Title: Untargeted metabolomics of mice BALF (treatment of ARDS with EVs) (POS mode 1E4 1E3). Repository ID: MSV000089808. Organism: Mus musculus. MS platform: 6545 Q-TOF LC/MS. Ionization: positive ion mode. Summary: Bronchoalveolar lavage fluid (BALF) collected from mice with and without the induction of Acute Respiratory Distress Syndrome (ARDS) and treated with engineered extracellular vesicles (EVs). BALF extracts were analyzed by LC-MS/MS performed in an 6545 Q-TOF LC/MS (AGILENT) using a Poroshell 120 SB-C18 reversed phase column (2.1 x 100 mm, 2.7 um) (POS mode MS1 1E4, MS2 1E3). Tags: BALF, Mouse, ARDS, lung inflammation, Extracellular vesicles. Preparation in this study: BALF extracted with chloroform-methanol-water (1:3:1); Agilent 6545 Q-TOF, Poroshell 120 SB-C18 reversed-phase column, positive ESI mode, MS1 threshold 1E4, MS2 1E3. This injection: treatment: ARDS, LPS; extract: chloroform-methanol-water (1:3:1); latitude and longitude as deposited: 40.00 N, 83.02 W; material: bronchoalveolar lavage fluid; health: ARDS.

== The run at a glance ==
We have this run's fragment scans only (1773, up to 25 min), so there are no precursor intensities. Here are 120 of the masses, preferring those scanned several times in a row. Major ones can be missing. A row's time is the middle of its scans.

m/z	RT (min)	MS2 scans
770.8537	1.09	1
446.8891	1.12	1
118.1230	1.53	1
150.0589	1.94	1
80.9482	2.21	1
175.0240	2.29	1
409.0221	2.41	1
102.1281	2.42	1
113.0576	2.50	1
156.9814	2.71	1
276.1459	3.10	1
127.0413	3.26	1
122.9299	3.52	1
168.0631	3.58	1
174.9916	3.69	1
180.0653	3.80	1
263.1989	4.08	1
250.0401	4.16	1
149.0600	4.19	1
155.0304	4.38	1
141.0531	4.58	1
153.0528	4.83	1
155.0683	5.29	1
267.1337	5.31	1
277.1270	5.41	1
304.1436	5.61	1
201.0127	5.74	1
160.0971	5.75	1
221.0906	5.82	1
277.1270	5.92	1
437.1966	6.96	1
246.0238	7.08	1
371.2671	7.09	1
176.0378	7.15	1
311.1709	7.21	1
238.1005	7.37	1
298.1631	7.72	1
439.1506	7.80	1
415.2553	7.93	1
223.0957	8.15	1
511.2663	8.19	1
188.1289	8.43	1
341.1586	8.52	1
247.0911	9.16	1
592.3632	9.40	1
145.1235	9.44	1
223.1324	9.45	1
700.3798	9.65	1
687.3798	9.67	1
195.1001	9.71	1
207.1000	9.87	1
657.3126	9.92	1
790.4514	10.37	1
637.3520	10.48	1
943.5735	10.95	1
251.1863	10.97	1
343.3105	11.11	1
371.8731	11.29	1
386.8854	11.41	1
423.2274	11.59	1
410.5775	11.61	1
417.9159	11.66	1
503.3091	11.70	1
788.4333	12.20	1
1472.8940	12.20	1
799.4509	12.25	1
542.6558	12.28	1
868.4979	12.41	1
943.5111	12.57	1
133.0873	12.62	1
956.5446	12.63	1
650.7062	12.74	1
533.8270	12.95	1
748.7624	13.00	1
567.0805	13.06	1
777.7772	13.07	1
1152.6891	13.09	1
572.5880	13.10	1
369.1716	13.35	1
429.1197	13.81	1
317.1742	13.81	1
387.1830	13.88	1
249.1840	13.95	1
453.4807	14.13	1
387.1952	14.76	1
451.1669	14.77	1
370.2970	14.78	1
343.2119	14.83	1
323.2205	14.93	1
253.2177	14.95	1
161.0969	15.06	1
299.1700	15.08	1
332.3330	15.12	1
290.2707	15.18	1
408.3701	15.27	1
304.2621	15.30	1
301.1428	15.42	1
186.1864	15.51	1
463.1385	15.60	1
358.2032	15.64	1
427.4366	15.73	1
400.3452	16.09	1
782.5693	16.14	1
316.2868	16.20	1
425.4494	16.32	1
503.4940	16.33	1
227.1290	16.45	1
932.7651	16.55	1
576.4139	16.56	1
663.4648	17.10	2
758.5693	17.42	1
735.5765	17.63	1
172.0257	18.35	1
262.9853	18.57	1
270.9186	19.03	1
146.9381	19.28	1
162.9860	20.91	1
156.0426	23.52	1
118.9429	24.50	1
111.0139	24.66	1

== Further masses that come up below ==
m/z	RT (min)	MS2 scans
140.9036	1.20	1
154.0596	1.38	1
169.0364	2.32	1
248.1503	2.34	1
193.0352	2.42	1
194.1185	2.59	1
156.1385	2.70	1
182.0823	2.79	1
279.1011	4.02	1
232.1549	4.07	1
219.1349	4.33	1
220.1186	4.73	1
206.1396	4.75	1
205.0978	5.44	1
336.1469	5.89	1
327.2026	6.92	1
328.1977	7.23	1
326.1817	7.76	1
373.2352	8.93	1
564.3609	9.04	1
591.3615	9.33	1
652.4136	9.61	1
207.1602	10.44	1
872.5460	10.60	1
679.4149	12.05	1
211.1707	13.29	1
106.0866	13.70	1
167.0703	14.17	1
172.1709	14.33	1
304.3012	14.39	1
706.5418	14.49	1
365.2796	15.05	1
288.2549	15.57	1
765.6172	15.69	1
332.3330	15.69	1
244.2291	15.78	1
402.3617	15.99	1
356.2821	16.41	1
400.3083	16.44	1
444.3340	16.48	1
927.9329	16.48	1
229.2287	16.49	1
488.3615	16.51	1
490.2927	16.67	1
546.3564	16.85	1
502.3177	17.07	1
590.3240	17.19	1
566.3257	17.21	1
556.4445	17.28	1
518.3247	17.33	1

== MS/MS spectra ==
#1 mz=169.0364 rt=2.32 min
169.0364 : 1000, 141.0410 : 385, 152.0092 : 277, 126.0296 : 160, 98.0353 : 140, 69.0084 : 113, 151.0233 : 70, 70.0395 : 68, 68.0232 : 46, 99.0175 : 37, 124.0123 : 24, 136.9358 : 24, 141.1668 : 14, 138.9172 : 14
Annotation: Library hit: Uric acid; C5H4N4O3; [M+H]+; O=c1[nH]c(=O)c2[nH]c(=O)[nH]c2[nH]1. Class: Organoheterocyclic compounds / Imidazopyrimidines.
Fragment ions: 98.0353: C3H4N3O+ (C2HNO2 lost) | 126.0296: C4H4N3O2+ (HNCO lost) | 141.0410: C4H5N4O2+ (CO lost) | 169.0364: C5H5N4O3+ (precursor)

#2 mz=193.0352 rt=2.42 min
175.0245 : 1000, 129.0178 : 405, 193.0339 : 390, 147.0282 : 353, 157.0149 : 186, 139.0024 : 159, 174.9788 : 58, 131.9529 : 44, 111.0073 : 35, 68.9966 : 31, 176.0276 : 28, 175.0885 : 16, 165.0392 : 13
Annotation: [M+H]+ of Citric acid (C6H8O7); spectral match. O=C(O)CC(O)(CC(=O)O)C(=O)O. Belongs to Organic acids and derivatives / Carboxylic acids and derivatives.
Fragment ions: 111.0073: C5H3O3+ | 129.0178: C5H5O4+ (CH2O2 + H2O lost) | 175.0245: C6H7O6+ (H2O lost) | 193.0339: C6H9O7+ (precursor)

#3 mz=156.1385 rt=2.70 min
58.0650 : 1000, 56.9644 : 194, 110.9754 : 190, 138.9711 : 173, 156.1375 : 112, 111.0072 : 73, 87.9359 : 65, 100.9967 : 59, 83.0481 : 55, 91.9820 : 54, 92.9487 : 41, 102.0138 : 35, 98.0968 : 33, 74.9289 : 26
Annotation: Likely Triacetonamine, CC1(C)CC(=O)CC(C)(C)N1 (C9H17NO, [M+H]+). A better scan would help confirm this.
Candidates for C9H17NO [M+H]+, with the chance of each: 77% Triacetonamine, CC1(C)CC(=O)CC(C)(C)N1 | 23% other
Fragment ions: 58.0650: C3H8N+ (C6H10O lost) | 156.1375: C9H18NO+ (precursor)

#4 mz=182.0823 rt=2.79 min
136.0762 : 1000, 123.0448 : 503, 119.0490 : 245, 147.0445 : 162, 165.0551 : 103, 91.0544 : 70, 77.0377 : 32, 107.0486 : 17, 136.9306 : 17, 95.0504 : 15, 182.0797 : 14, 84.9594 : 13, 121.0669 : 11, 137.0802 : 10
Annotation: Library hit: Tyrosine; C9H11NO3; [M+H]+; NC(Cc1ccc(O)cc1)C(=O)O. Compound class: Carboxylic acids and derivatives.
Fragment ions: 91.0544: C7H7+ (C2H5NO3 lost) | 95.0504: C6H7O+ (C3H5NO2 lost) | 119.0490: C8H7O+ (CH5NO2 lost) | 123.0448: C7H7O2+ (C2H5NO lost) | 136.0762: C8H10NO+ (CH2O2 lost) | 147.0445: C9H7O2+ (H2O + NH3 lost) | 165.0551: C9H9O3+ (NH3 lost)

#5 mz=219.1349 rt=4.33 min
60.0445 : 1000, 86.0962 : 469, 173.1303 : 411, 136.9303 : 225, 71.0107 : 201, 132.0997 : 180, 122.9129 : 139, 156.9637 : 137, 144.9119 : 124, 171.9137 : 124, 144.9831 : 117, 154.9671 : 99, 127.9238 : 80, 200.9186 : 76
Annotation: Tentatively Serylleucine, CC(C)CC(NC(=O)C(N)CO)C(=O)O or a related isomer (C9H18N2O4, [M+H]+).

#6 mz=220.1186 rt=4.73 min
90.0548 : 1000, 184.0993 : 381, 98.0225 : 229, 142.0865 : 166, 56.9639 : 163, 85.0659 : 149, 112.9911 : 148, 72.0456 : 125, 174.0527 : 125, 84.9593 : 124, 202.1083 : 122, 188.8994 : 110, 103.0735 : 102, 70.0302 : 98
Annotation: [M+H]+ of C9H17NO5; best candidate, uncertain: pantothenic acid, CC(C)(CO)C(O)C(=O)NCCC(=O)O.
Candidates for C9H17NO5 [M+H]+, with the chance of each: 56% pantothenic acid, CC(C)(CO)C(O)C(=O)NCCC(=O)O | 44% other
Fragment ions: 72.0456: C3H6NO+ | 85.0659: C5H9O+ | 90.0548: C3H8NO2+ | 142.0865: C7H12NO2+ (C2H6O3 lost) | 202.1083: C9H16NO4+ (H2O lost)

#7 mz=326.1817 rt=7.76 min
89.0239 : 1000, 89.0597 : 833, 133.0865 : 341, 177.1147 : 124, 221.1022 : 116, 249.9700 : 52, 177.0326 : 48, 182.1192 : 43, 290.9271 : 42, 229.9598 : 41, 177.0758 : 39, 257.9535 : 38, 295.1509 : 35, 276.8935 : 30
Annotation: Likely 1,3,6,9,12,15,18-heptaoxacycloicosan-2-one, O=C1OCCOCCOCCOCCOCCOCCO1 (C13H24O8, [M+NH4]+).
Candidates for C13H24O8 [M+NH4]+, with the chance of each: 71% 1,3,6,9,12,15,18-heptaoxacycloicosan-2-one, O=C1OCCOCCOCCOCCOCCOCCO1 | 29% other
Fragment ions: 89.0239: C3H5O3+ | 89.0597: C4H9O2+ | 133.0865: C6H13O3+ | 177.1147: C11H15NO+• | 182.1192: C10H16NO2+ | 221.1022: C9H17O6+

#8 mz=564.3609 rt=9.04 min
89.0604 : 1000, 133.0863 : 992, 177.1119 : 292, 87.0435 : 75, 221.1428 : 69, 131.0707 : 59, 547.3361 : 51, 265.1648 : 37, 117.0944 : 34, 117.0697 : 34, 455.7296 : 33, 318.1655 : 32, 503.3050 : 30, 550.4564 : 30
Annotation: C24H50O13, [M+NH4]+: dodecaethylene glycol or an isomer (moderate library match). OCCOCCOCCOCCOCCOCCOCCOCCOCCOCCOCCOCCO. (Organooxygen compounds).
Fragment ions: 87.0435: C4H7O2+ | 89.0604: C4H9O2+ | 131.0707: C6H11O3+ | 133.0863: C6H13O3+ | 177.1119: C8H17O4+ | 265.1648: C12H25O6+ | 547.3361: C24H51O13+ (NH3 lost)

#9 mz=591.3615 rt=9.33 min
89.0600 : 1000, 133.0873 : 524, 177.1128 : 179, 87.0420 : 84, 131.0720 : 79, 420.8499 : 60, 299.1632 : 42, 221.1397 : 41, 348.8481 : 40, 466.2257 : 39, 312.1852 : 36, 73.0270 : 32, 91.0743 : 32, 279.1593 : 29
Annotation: Tentatively HO-PEG13-OH, OCCOCCOCCOCCOCCOCCOCCOCCOCCOCCOCCOCCOCCO or a related isomer (C26H54O14, [M+H]+). This ion alone may not settle the call.
Fragment ions: 89.0600: C4H9O2+ | 133.0873: C6H13O3+ | 177.1128: C8H17O4+ | 221.1397: C10H21O5+

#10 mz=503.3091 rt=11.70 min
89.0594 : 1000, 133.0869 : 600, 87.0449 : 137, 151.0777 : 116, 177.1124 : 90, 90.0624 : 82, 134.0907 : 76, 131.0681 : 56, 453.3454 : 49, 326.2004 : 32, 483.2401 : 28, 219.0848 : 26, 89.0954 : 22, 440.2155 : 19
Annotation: Putatively undecaethylene glycol (C22H46O12, [M+H]+): OCCOCCOCCOCCOCCOCCOCCOCCOCCOCCOCCO. Belongs to Organooxygen compounds.
Fragment ions: 87.0449: C4H7O2+ | 89.0594: C4H9O2+ from *CCOCCO | 133.0869: C6H13O3+ from *CCOCCOCCO | 177.1124: C8H17O4+ from *CCOCCOCCOCCO

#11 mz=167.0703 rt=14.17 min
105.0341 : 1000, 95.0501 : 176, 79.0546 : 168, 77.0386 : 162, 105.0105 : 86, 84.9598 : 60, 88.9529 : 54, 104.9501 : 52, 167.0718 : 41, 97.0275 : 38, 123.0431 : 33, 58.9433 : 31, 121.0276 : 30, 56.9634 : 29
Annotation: Likely 2-Hydroxyethyl benzoate, O=C(OCCO)c1ccccc1 (C9H10O3, [M+H]+). Class: Benzene and substituted derivatives.
Candidates for C9H10O3 [M+H]+, with the chance of each: 74% 2-Hydroxyethyl benzoate, O=C(OCCO)c1ccccc1 | 26% other
Fragment ions: 77.0386: C6H5+ phenyl | 79.0546: C6H7+ from *c1ccccc1 | 95.0501: C6H7O+ (C3H4O2 lost) | 105.0341: C7H5O+ benzoyl | 167.0718: C9H11O3+ (precursor)

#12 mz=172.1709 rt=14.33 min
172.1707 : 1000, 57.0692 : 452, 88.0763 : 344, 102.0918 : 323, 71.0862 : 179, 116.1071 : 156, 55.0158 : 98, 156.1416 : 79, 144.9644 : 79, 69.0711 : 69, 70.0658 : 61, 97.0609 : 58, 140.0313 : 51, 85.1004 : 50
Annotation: Likely Decanamide, CCCCCCCCCC(N)=O (C10H21NO, [M+H]+). Class: Fatty Acyls.
Candidates for C10H21NO [M+H]+, with the chance of each: 70% Decanamide, CCCCCCCCCC(N)=O | 30% other
Fragment ions: 57.0692: C4H9+ from *CCCC | 69.0711: C5H9+ | 70.0658: C4H8N+ | 71.0862: C5H11+ from *CCCCC | 88.0763: C4H10NO+ from *CCCC(N)=O | 102.0918: C5H12NO+ from *CCCCC(N)=O | 116.1071: C6H14NO+ from *CCCCCC(N)=O | 172.1707: C10H22NO+ (precursor)

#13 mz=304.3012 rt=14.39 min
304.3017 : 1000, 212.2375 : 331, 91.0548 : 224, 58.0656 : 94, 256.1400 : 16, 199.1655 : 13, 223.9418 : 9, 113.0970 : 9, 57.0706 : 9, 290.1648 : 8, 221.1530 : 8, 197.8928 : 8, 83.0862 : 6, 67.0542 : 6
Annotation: [M]+ of C21H38N: Benzododecinium, CCCCCCCCCCCC[N+](C)(C)Cc1ccccc1, or an isomer much like it. Class: Benzene and substituted derivatives.
Fragment ions: 58.0656: C3H8N+ | 91.0548: C7H7+ | 212.2375: C14H30N+ (C7H8 lost) | 304.3017: C21H38N+ (precursor)

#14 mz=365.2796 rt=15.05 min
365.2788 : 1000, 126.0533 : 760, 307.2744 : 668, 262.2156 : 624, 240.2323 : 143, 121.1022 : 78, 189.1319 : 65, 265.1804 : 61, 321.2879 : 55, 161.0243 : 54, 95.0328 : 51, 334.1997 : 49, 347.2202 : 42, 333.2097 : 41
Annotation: [M+Na]+ of C19H38N2O3; probably Lauramidopropyl betaine, CCCCCCCCCCCC(=O)NCCC[N+](C)(C)CC(=O)[O-] or a near isomer. Class: Carboxylic acids and derivatives.
Fragment ions: 121.1022: C9H13+ | 126.0533: C4H9NNaO2+ | 240.2323: C15H30NO+ | 262.2156: C15H29NNaO+ | 321.2879: C18H38N2NaO+ (CO2 lost) | 365.2788: C19H38N2NaO3+ (precursor)

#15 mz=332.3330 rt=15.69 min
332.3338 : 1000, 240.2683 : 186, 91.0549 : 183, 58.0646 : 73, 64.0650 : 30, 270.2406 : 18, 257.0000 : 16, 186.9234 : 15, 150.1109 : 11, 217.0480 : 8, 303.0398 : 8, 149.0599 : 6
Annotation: Tentatively Benzyl-dimethyl-tetradecylammonium, CCCCCCCCCCCCCC[N+](C)(C)Cc1ccccc1 or a related isomer (C23H42N, [M]+). Class: Benzene and substituted derivatives.
Fragment ions: 58.0646: C3H8N+ | 91.0549: C7H7+ | 240.2683: C16H34N+ (C7H8 lost) | 332.3338: C23H42N+ (precursor)

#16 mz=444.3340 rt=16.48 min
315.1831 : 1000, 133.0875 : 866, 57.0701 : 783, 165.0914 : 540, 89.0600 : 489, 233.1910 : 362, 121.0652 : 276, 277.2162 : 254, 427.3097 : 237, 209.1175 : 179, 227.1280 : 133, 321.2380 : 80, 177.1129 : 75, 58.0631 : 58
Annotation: Likely CC(C)(C)CC(C)(C)c1ccc(OCCOCCOCCOCCOCCO)cc1 (C24H42O6, [M+NH4]+). Class: Benzene and substituted derivatives.
Candidates for C24H42O6 [M+NH4]+, with the chance of each: 76% CC(C)(C)CC(C)(C)c1ccc(OCCOCCOCCOCCOCCO)cc1 | 24% other
Fragment ions: 57.0701: C4H9+ from *C(C)(C)C | 121.0652: C8H9O+ | 165.0914: C10H13O2+ | 209.1175: C12H17O3+ | 227.1280: C12H19O4+ | 233.1910: C16H25O+ from *CCOc1ccc(C(C)(C)CC(C)(C)C)cc1 | 315.1831: C16H27O6+ from *c1ccc(OCCOCCOCCOCCOCCO)cc1

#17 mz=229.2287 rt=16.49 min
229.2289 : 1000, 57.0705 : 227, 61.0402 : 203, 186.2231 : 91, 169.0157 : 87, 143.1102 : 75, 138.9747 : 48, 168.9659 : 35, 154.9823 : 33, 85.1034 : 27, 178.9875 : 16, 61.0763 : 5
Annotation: Tentatively dodecylurea, CCCCCCCCCCCCNC(N)=O or a related isomer (C13H28N2O, [M+H]+). A better scan would help confirm this.
Fragment ions: 57.0705: C4H9+ | 186.2231: C12H28N+ (HNCO lost) | 229.2289: C13H29N2O+ (precursor)

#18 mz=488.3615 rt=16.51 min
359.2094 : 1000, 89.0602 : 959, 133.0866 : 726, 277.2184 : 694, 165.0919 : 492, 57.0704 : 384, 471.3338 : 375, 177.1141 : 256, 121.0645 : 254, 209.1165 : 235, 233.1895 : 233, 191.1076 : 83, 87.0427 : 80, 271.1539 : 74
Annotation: Likely CC(C)(C)CC(C)(C)c1ccc(OCCOCCOCCOCCOCCOCCO)cc1 (C26H46O7, [M+NH4]+). Class: Benzene and substituted derivatives.
Candidates for C26H46O7 [M+NH4]+, with the chance of each: 78% CC(C)(C)CC(C)(C)c1ccc(OCCOCCOCCOCCOCCOCCO)cc1 | 22% other
Fragment ions: 57.0704: C4H9+ from *C(C)(C)C | 121.0645: C8H9O+ | 165.0919: C10H13O2+ | 191.1076: C12H15O2+ | 271.1539: C14H23O5+ | 359.2094: C18H31O7+ from *c1ccc(OCCOCCOCCOCCOCCOCCO)cc1 | 471.3338: C26H47O7+ (NH3 lost)

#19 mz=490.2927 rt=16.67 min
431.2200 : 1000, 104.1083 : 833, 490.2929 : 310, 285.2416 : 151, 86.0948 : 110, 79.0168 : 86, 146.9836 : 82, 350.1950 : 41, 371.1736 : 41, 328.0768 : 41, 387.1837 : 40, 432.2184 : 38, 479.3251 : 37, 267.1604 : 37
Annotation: [M+Na]+ of LPC 14:0, C22H46NO7P; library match, given at the level the spectrum supports. Compound class: lysophosphatidylcholine.
Fragment ions: 104.1083: C5H14NO+ | 431.2200: C19H37NaO7P+ (C3H9N lost) | 490.2929: C22H46NNaO7P+ (precursor)

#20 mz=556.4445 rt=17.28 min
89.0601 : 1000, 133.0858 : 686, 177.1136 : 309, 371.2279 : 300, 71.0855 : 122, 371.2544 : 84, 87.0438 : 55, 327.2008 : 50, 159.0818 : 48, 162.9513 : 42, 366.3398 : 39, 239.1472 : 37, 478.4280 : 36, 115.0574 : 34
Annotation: [M+NH4]+ of C28H58O9; probably Octaethylene glycol monododecyl ether, CCCCCCCCCCCCOCCOCCOCCOCCOCCOCCOCCOCCO or a near isomer. Class: Organooxygen compounds.
Fragment ions: 71.0855: C5H11+ | 87.0438: C4H7O2+ | 89.0601: C4H9O2+ | 133.0858: C6H13O3+ | 159.0818: C11H11O+ | 177.1136: C8H17O4+ | 327.2008: C14H31O8+ | 371.2279: C16H35O9+

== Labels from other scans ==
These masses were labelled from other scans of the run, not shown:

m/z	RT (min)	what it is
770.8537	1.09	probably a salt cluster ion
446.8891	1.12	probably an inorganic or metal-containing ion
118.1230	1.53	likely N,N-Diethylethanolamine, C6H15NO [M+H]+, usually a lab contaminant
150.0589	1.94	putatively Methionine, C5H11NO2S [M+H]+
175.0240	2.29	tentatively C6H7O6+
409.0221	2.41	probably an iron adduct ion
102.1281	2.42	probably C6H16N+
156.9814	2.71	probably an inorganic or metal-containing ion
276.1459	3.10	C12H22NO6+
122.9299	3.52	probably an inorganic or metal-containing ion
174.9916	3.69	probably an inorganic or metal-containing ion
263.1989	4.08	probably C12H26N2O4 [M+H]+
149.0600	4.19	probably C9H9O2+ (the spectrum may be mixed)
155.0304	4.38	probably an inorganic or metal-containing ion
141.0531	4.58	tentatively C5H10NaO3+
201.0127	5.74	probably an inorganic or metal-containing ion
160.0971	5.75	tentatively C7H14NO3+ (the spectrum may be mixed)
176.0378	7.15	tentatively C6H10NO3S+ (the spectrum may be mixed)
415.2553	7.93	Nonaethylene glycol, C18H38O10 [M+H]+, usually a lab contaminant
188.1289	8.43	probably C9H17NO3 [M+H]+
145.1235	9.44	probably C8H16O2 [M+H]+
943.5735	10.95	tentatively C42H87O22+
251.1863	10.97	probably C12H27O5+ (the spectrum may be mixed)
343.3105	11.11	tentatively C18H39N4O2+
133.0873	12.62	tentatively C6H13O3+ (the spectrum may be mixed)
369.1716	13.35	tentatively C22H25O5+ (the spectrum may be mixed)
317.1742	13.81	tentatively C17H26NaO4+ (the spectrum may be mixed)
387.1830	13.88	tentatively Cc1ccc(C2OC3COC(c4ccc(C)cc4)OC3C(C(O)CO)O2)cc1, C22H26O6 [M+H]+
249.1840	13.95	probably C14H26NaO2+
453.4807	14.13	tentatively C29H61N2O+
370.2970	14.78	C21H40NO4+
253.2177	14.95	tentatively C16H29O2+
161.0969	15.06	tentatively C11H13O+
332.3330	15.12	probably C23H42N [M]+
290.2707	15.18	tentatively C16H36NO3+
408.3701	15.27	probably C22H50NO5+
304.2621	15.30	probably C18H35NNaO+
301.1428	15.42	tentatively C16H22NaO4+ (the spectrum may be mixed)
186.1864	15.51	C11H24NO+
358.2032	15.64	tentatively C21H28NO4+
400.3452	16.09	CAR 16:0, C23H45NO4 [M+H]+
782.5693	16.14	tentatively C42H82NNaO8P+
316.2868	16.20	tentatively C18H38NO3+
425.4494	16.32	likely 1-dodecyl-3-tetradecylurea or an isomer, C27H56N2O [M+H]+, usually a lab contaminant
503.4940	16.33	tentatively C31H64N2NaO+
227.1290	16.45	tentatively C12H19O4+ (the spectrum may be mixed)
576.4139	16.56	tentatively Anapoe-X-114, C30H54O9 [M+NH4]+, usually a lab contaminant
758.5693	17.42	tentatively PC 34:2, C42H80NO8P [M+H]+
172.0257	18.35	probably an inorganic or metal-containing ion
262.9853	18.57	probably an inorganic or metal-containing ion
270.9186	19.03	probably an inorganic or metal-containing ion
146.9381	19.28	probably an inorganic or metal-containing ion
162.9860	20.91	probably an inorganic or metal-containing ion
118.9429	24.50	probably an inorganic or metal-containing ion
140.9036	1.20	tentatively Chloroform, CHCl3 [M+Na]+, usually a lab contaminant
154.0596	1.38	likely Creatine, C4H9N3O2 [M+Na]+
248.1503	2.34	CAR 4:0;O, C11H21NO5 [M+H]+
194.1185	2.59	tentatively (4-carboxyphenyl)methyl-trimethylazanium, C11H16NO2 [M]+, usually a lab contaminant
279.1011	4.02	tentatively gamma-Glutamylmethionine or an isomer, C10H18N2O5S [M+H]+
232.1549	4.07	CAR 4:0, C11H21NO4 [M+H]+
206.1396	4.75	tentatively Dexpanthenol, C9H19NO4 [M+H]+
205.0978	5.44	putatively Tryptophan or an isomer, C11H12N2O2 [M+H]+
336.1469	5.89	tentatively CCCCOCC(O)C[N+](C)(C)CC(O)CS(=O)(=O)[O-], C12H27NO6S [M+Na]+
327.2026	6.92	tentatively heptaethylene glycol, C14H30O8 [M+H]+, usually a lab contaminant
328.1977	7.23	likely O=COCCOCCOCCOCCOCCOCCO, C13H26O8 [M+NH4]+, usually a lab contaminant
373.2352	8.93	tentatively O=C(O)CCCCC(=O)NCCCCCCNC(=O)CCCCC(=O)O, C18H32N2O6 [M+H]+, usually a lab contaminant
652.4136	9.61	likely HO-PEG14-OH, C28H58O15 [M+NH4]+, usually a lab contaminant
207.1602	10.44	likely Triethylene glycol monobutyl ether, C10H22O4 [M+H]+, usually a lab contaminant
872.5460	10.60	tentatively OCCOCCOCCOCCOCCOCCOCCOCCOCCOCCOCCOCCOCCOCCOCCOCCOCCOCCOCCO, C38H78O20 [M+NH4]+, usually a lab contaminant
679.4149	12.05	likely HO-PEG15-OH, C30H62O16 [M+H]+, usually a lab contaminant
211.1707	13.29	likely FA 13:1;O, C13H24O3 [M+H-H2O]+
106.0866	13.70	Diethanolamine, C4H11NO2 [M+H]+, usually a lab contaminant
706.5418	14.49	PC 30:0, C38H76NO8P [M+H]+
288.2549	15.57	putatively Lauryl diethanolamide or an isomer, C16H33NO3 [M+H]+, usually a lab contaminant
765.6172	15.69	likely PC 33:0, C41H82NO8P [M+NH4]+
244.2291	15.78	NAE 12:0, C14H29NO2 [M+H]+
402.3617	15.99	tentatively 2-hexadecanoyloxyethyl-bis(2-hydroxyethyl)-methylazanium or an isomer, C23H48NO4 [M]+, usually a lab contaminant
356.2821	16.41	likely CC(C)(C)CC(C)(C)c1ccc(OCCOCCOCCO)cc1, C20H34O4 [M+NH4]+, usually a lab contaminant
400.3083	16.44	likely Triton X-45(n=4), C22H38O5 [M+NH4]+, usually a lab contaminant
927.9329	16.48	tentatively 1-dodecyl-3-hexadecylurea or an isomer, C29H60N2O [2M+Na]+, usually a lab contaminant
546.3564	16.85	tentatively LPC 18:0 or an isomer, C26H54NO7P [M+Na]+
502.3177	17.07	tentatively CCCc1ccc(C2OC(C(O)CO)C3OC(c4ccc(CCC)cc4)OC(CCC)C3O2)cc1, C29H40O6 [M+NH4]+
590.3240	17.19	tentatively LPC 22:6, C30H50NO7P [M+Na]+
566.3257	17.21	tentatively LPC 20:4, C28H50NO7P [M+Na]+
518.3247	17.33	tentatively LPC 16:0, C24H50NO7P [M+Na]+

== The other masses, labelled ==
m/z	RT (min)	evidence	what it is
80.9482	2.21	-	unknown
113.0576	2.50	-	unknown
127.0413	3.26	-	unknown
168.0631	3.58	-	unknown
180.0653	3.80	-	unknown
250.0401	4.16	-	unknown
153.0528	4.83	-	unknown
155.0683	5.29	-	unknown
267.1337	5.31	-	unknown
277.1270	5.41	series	probably a PEG-type polymer or detergent, in a series with steps of C2H4O
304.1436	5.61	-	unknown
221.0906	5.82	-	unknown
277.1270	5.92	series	probably a PEG-type polymer or detergent, in a series with steps of C2H4O
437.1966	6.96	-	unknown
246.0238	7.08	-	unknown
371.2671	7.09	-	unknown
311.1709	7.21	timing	probably [M+H]+ of the molecule that gives 328.1977 (likely O=COCCOCCOCCOCCOCCOCCO), usually a lab contaminant
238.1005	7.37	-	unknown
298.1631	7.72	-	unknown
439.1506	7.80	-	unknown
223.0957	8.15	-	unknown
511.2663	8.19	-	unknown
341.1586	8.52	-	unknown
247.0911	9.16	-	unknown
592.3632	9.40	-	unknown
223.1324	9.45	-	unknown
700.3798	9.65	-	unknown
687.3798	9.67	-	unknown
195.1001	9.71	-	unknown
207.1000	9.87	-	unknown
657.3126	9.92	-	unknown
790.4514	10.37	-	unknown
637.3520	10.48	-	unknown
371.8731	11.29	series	probably a PEG-type polymer or detergent, in a series with steps of C2H4O
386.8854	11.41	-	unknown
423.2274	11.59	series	probably a PEG-type polymer or detergent, in a series with steps of C2H4O
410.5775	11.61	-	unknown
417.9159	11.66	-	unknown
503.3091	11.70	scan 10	putatively undecaethylene glycol, C22H46O12 [M+H]+, usually a lab contaminant
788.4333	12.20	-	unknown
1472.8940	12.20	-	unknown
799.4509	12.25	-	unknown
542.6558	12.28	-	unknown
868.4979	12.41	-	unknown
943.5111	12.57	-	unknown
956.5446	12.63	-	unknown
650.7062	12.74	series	probably a PEG-type polymer or detergent, in a series with steps of C2H4O
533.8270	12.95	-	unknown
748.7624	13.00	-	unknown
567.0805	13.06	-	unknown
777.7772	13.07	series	probably a PEG-type polymer or detergent, in a series with steps of C2H4O
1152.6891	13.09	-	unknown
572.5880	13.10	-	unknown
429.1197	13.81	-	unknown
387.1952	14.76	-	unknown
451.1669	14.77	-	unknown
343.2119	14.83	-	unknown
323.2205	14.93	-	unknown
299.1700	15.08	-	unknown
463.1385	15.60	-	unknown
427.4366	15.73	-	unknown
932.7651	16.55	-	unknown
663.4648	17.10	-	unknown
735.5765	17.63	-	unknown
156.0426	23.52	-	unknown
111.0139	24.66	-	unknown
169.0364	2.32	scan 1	putatively Uric acid, C5H4N4O3 [M+H]+
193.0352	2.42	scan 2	putatively Citric acid, C6H8O7 [M+H]+
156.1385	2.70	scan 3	likely Triacetonamine, C9H17NO [M+H]+, usually a lab contaminant
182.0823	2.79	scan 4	putatively Tyrosine, C9H11NO3 [M+H]+
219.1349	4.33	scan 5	tentatively Serylleucine or an isomer, C9H18N2O4 [M+H]+
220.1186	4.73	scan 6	tentatively pantothenic acid, C9H17NO5 [M+H]+
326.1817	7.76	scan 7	likely 1,3,6,9,12,15,18-heptaoxacycloicosan-2-one, C13H24O8 [M+NH4]+, usually a lab contaminant
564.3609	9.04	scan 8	tentatively dodecaethylene glycol or an isomer, C24H50O13 [M+NH4]+, usually a lab contaminant
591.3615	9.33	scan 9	tentatively HO-PEG13-OH or an isomer, C26H54O14 [M+H]+, usually a lab contaminant
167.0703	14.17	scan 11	likely 2-Hydroxyethyl benzoate, C9H10O3 [M+H]+, usually a lab contaminant
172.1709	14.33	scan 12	likely Decanamide, C10H21NO [M+H]+
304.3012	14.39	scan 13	Benzododecinium or an isomer, C21H38N [M]+, usually a lab contaminant
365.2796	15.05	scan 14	likely Lauramidopropyl betaine or an isomer, C19H38N2O3 [M+Na]+, usually a lab contaminant
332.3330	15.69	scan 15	tentatively Benzyl-dimethyl-tetradecylammonium or an isomer, C23H42N [M]+, usually a lab contaminant
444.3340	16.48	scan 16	likely CC(C)(C)CC(C)(C)c1ccc(OCCOCCOCCOCCOCCO)cc1, C24H42O6 [M+NH4]+, usually a lab contaminant
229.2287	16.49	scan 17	tentatively dodecylurea or an isomer, C13H28N2O [M+H]+, usually a lab contaminant
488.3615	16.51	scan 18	likely CC(C)(C)CC(C)(C)c1ccc(OCCOCCOCCOCCOCCOCCO)cc1, C26H46O7 [M+NH4]+, usually a lab contaminant
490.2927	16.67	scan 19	putatively LPC 14:0, C22H46NO7P [M+Na]+
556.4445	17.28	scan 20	likely Octaethylene glycol monododecyl ether or an isomer, C28H58O9 [M+NH4]+, usually a lab contaminant

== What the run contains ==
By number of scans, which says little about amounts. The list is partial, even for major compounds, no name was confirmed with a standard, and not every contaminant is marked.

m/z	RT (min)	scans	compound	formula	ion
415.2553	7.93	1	Nonaethylene glycol, usually a lab contaminant	C18H38O10	[M+H]+
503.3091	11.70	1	putatively undecaethylene glycol, usually a lab contaminant	C22H46O12	[M+H]+
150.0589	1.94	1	putatively Methionine	C5H11NO2S	[M+H]+
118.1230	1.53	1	likely N,N-Diethylethanolamine, usually a lab contaminant	C6H15NO	[M+H]+
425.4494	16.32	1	likely 1-dodecyl-3-tetradecylurea or an isomer, usually a lab contaminant	C27H56N2O	[M+H]+
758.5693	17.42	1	tentatively PC 34:2	C42H80NO8P	[M+H]+
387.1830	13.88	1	tentatively Cc1ccc(C2OC3COC(c4ccc(C)cc4)OC3C(C(O)CO)O2)cc1	C22H26O6	[M+H]+
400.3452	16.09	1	CAR 16:0	C23H45NO4	[M+H]+
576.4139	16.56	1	tentatively Anapoe-X-114, usually a lab contaminant	C30H54O9	[M+NH4]+
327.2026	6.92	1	tentatively heptaethylene glycol, usually a lab contaminant	C14H30O8	[M+H]+
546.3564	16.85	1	tentatively LPC 18:0 or an isomer	C26H54NO7P	[M+Na]+
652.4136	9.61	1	likely HO-PEG14-OH, usually a lab contaminant	C28H58O15	[M+NH4]+
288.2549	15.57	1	putatively Lauryl diethanolamide or an isomer, usually a lab contaminant	C16H33NO3	[M+H]+
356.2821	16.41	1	likely CC(C)(C)CC(C)(C)c1ccc(OCCOCCOCCO)cc1, usually a lab contaminant	C20H34O4	[M+NH4]+
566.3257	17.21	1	tentatively LPC 20:4	C28H50NO7P	[M+Na]+
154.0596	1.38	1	likely Creatine	C4H9N3O2	[M+Na]+
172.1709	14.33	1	likely Decanamide	C10H21NO	[M+H]+
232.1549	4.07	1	CAR 4:0	C11H21NO4	[M+H]+
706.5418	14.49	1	PC 30:0	C38H76NO8P	[M+H]+
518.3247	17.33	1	tentatively LPC 16:0	C24H50NO7P	[M+Na]+
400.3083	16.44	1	likely Triton X-45(n=4), usually a lab contaminant	C22H38O5	[M+NH4]+
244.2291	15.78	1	NAE 12:0	C14H29NO2	[M+H]+
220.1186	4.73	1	tentatively pantothenic acid	C9H17NO5	[M+H]+
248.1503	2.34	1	CAR 4:0;O	C11H21NO5	[M+H]+
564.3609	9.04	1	tentatively dodecaethylene glycol or an isomer, usually a lab contaminant	C24H50O13	[M+NH4]+
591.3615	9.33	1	tentatively HO-PEG13-OH or an isomer, usually a lab contaminant	C26H54O14	[M+H]+
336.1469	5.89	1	tentatively CCCCOCC(O)C[N+](C)(C)CC(O)CS(=O)(=O)[O-]	C12H27NO6S	[M+Na]+
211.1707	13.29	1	likely FA 13:1;O	C13H24O3	[M+H-H2O]+
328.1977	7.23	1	likely O=COCCOCCOCCOCCOCCOCCO, usually a lab contaminant	C13H26O8	[M+NH4]+
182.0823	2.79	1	putatively Tyrosine	C9H11NO3	[M+H]+
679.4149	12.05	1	likely HO-PEG15-OH, usually a lab contaminant	C30H62O16	[M+H]+
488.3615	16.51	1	likely CC(C)(C)CC(C)(C)c1ccc(OCCOCCOCCOCCOCCOCCO)cc1, usually a lab contaminant	C26H46O7	[M+NH4]+
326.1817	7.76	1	likely 1,3,6,9,12,15,18-heptaoxacycloicosan-2-one, usually a lab contaminant	C13H24O8	[M+NH4]+
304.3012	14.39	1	Benzododecinium or an isomer, usually a lab contaminant	C21H38N	[M]+
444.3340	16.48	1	likely CC(C)(C)CC(C)(C)c1ccc(OCCOCCOCCOCCOCCO)cc1, usually a lab contaminant	C24H42O6	[M+NH4]+
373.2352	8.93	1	tentatively O=C(O)CCCCC(=O)NCCCCCCNC(=O)CCCCC(=O)O, usually a lab contaminant	C18H32N2O6	[M+H]+
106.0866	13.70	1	Diethanolamine, usually a lab contaminant	C4H11NO2	[M+H]+
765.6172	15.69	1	likely PC 33:0	C41H82NO8P	[M+NH4]+
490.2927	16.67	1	putatively LPC 14:0	C22H46NO7P	[M+Na]+
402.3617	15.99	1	tentatively 2-hexadecanoyloxyethyl-bis(2-hydroxyethyl)-methylazanium or an isomer, usually a lab contaminant	C23H48NO4	[M]+
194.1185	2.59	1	tentatively (4-carboxyphenyl)methyl-trimethylazanium, usually a lab contaminant	C11H16NO2	[M]+
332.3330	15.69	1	tentatively Benzyl-dimethyl-tetradecylammonium or an isomer, usually a lab contaminant	C23H42N	[M]+
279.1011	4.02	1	tentatively gamma-Glutamylmethionine or an isomer	C10H18N2O5S	[M+H]+
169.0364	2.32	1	putatively Uric acid	C5H4N4O3	[M+H]+
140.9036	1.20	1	tentatively Chloroform, usually a lab contaminant	CHCl3	[M+Na]+
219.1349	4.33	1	tentatively Serylleucine or an isomer	C9H18N2O4	[M+H]+
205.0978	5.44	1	putatively Tryptophan or an isomer	C11H12N2O2	[M+H]+
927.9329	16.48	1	tentatively 1-dodecyl-3-hexadecylurea or an isomer, usually a lab contaminant	C29H60N2O	[2M+Na]+
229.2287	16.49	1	tentatively dodecylurea or an isomer, usually a lab contaminant	C13H28N2O	[M+H]+
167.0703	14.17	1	likely 2-Hydroxyethyl benzoate, usually a lab contaminant	C9H10O3	[M+H]+
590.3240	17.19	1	tentatively LPC 22:6	C30H50NO7P	[M+Na]+
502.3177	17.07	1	tentatively CCCc1ccc(C2OC(C(O)CO)C3OC(c4ccc(CCC)cc4)OC(CCC)C3O2)cc1	C29H40O6	[M+NH4]+
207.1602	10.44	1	likely Triethylene glycol monobutyl ether, usually a lab contaminant	C10H22O4	[M+H]+
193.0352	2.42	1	putatively Citric acid	C6H8O7	[M+H]+
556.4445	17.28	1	likely Octaethylene glycol monododecyl ether or an isomer, usually a lab contaminant	C28H58O9	[M+NH4]+
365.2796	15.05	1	likely Lauramidopropyl betaine or an isomer, usually a lab contaminant	C19H38N2O3	[M+Na]+
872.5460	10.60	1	tentatively OCCOCCOCCOCCOCCOCCOCCOCCOCCOCCOCCOCCOCCOCCOCCOCCOCCOCCOCCO, usually a lab contaminant	C38H78O20	[M+NH4]+
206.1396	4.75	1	tentatively Dexpanthenol	C9H19NO4	[M+H]+
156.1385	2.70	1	likely Triacetonamine, usually a lab contaminant	C9H17NO	[M+H]+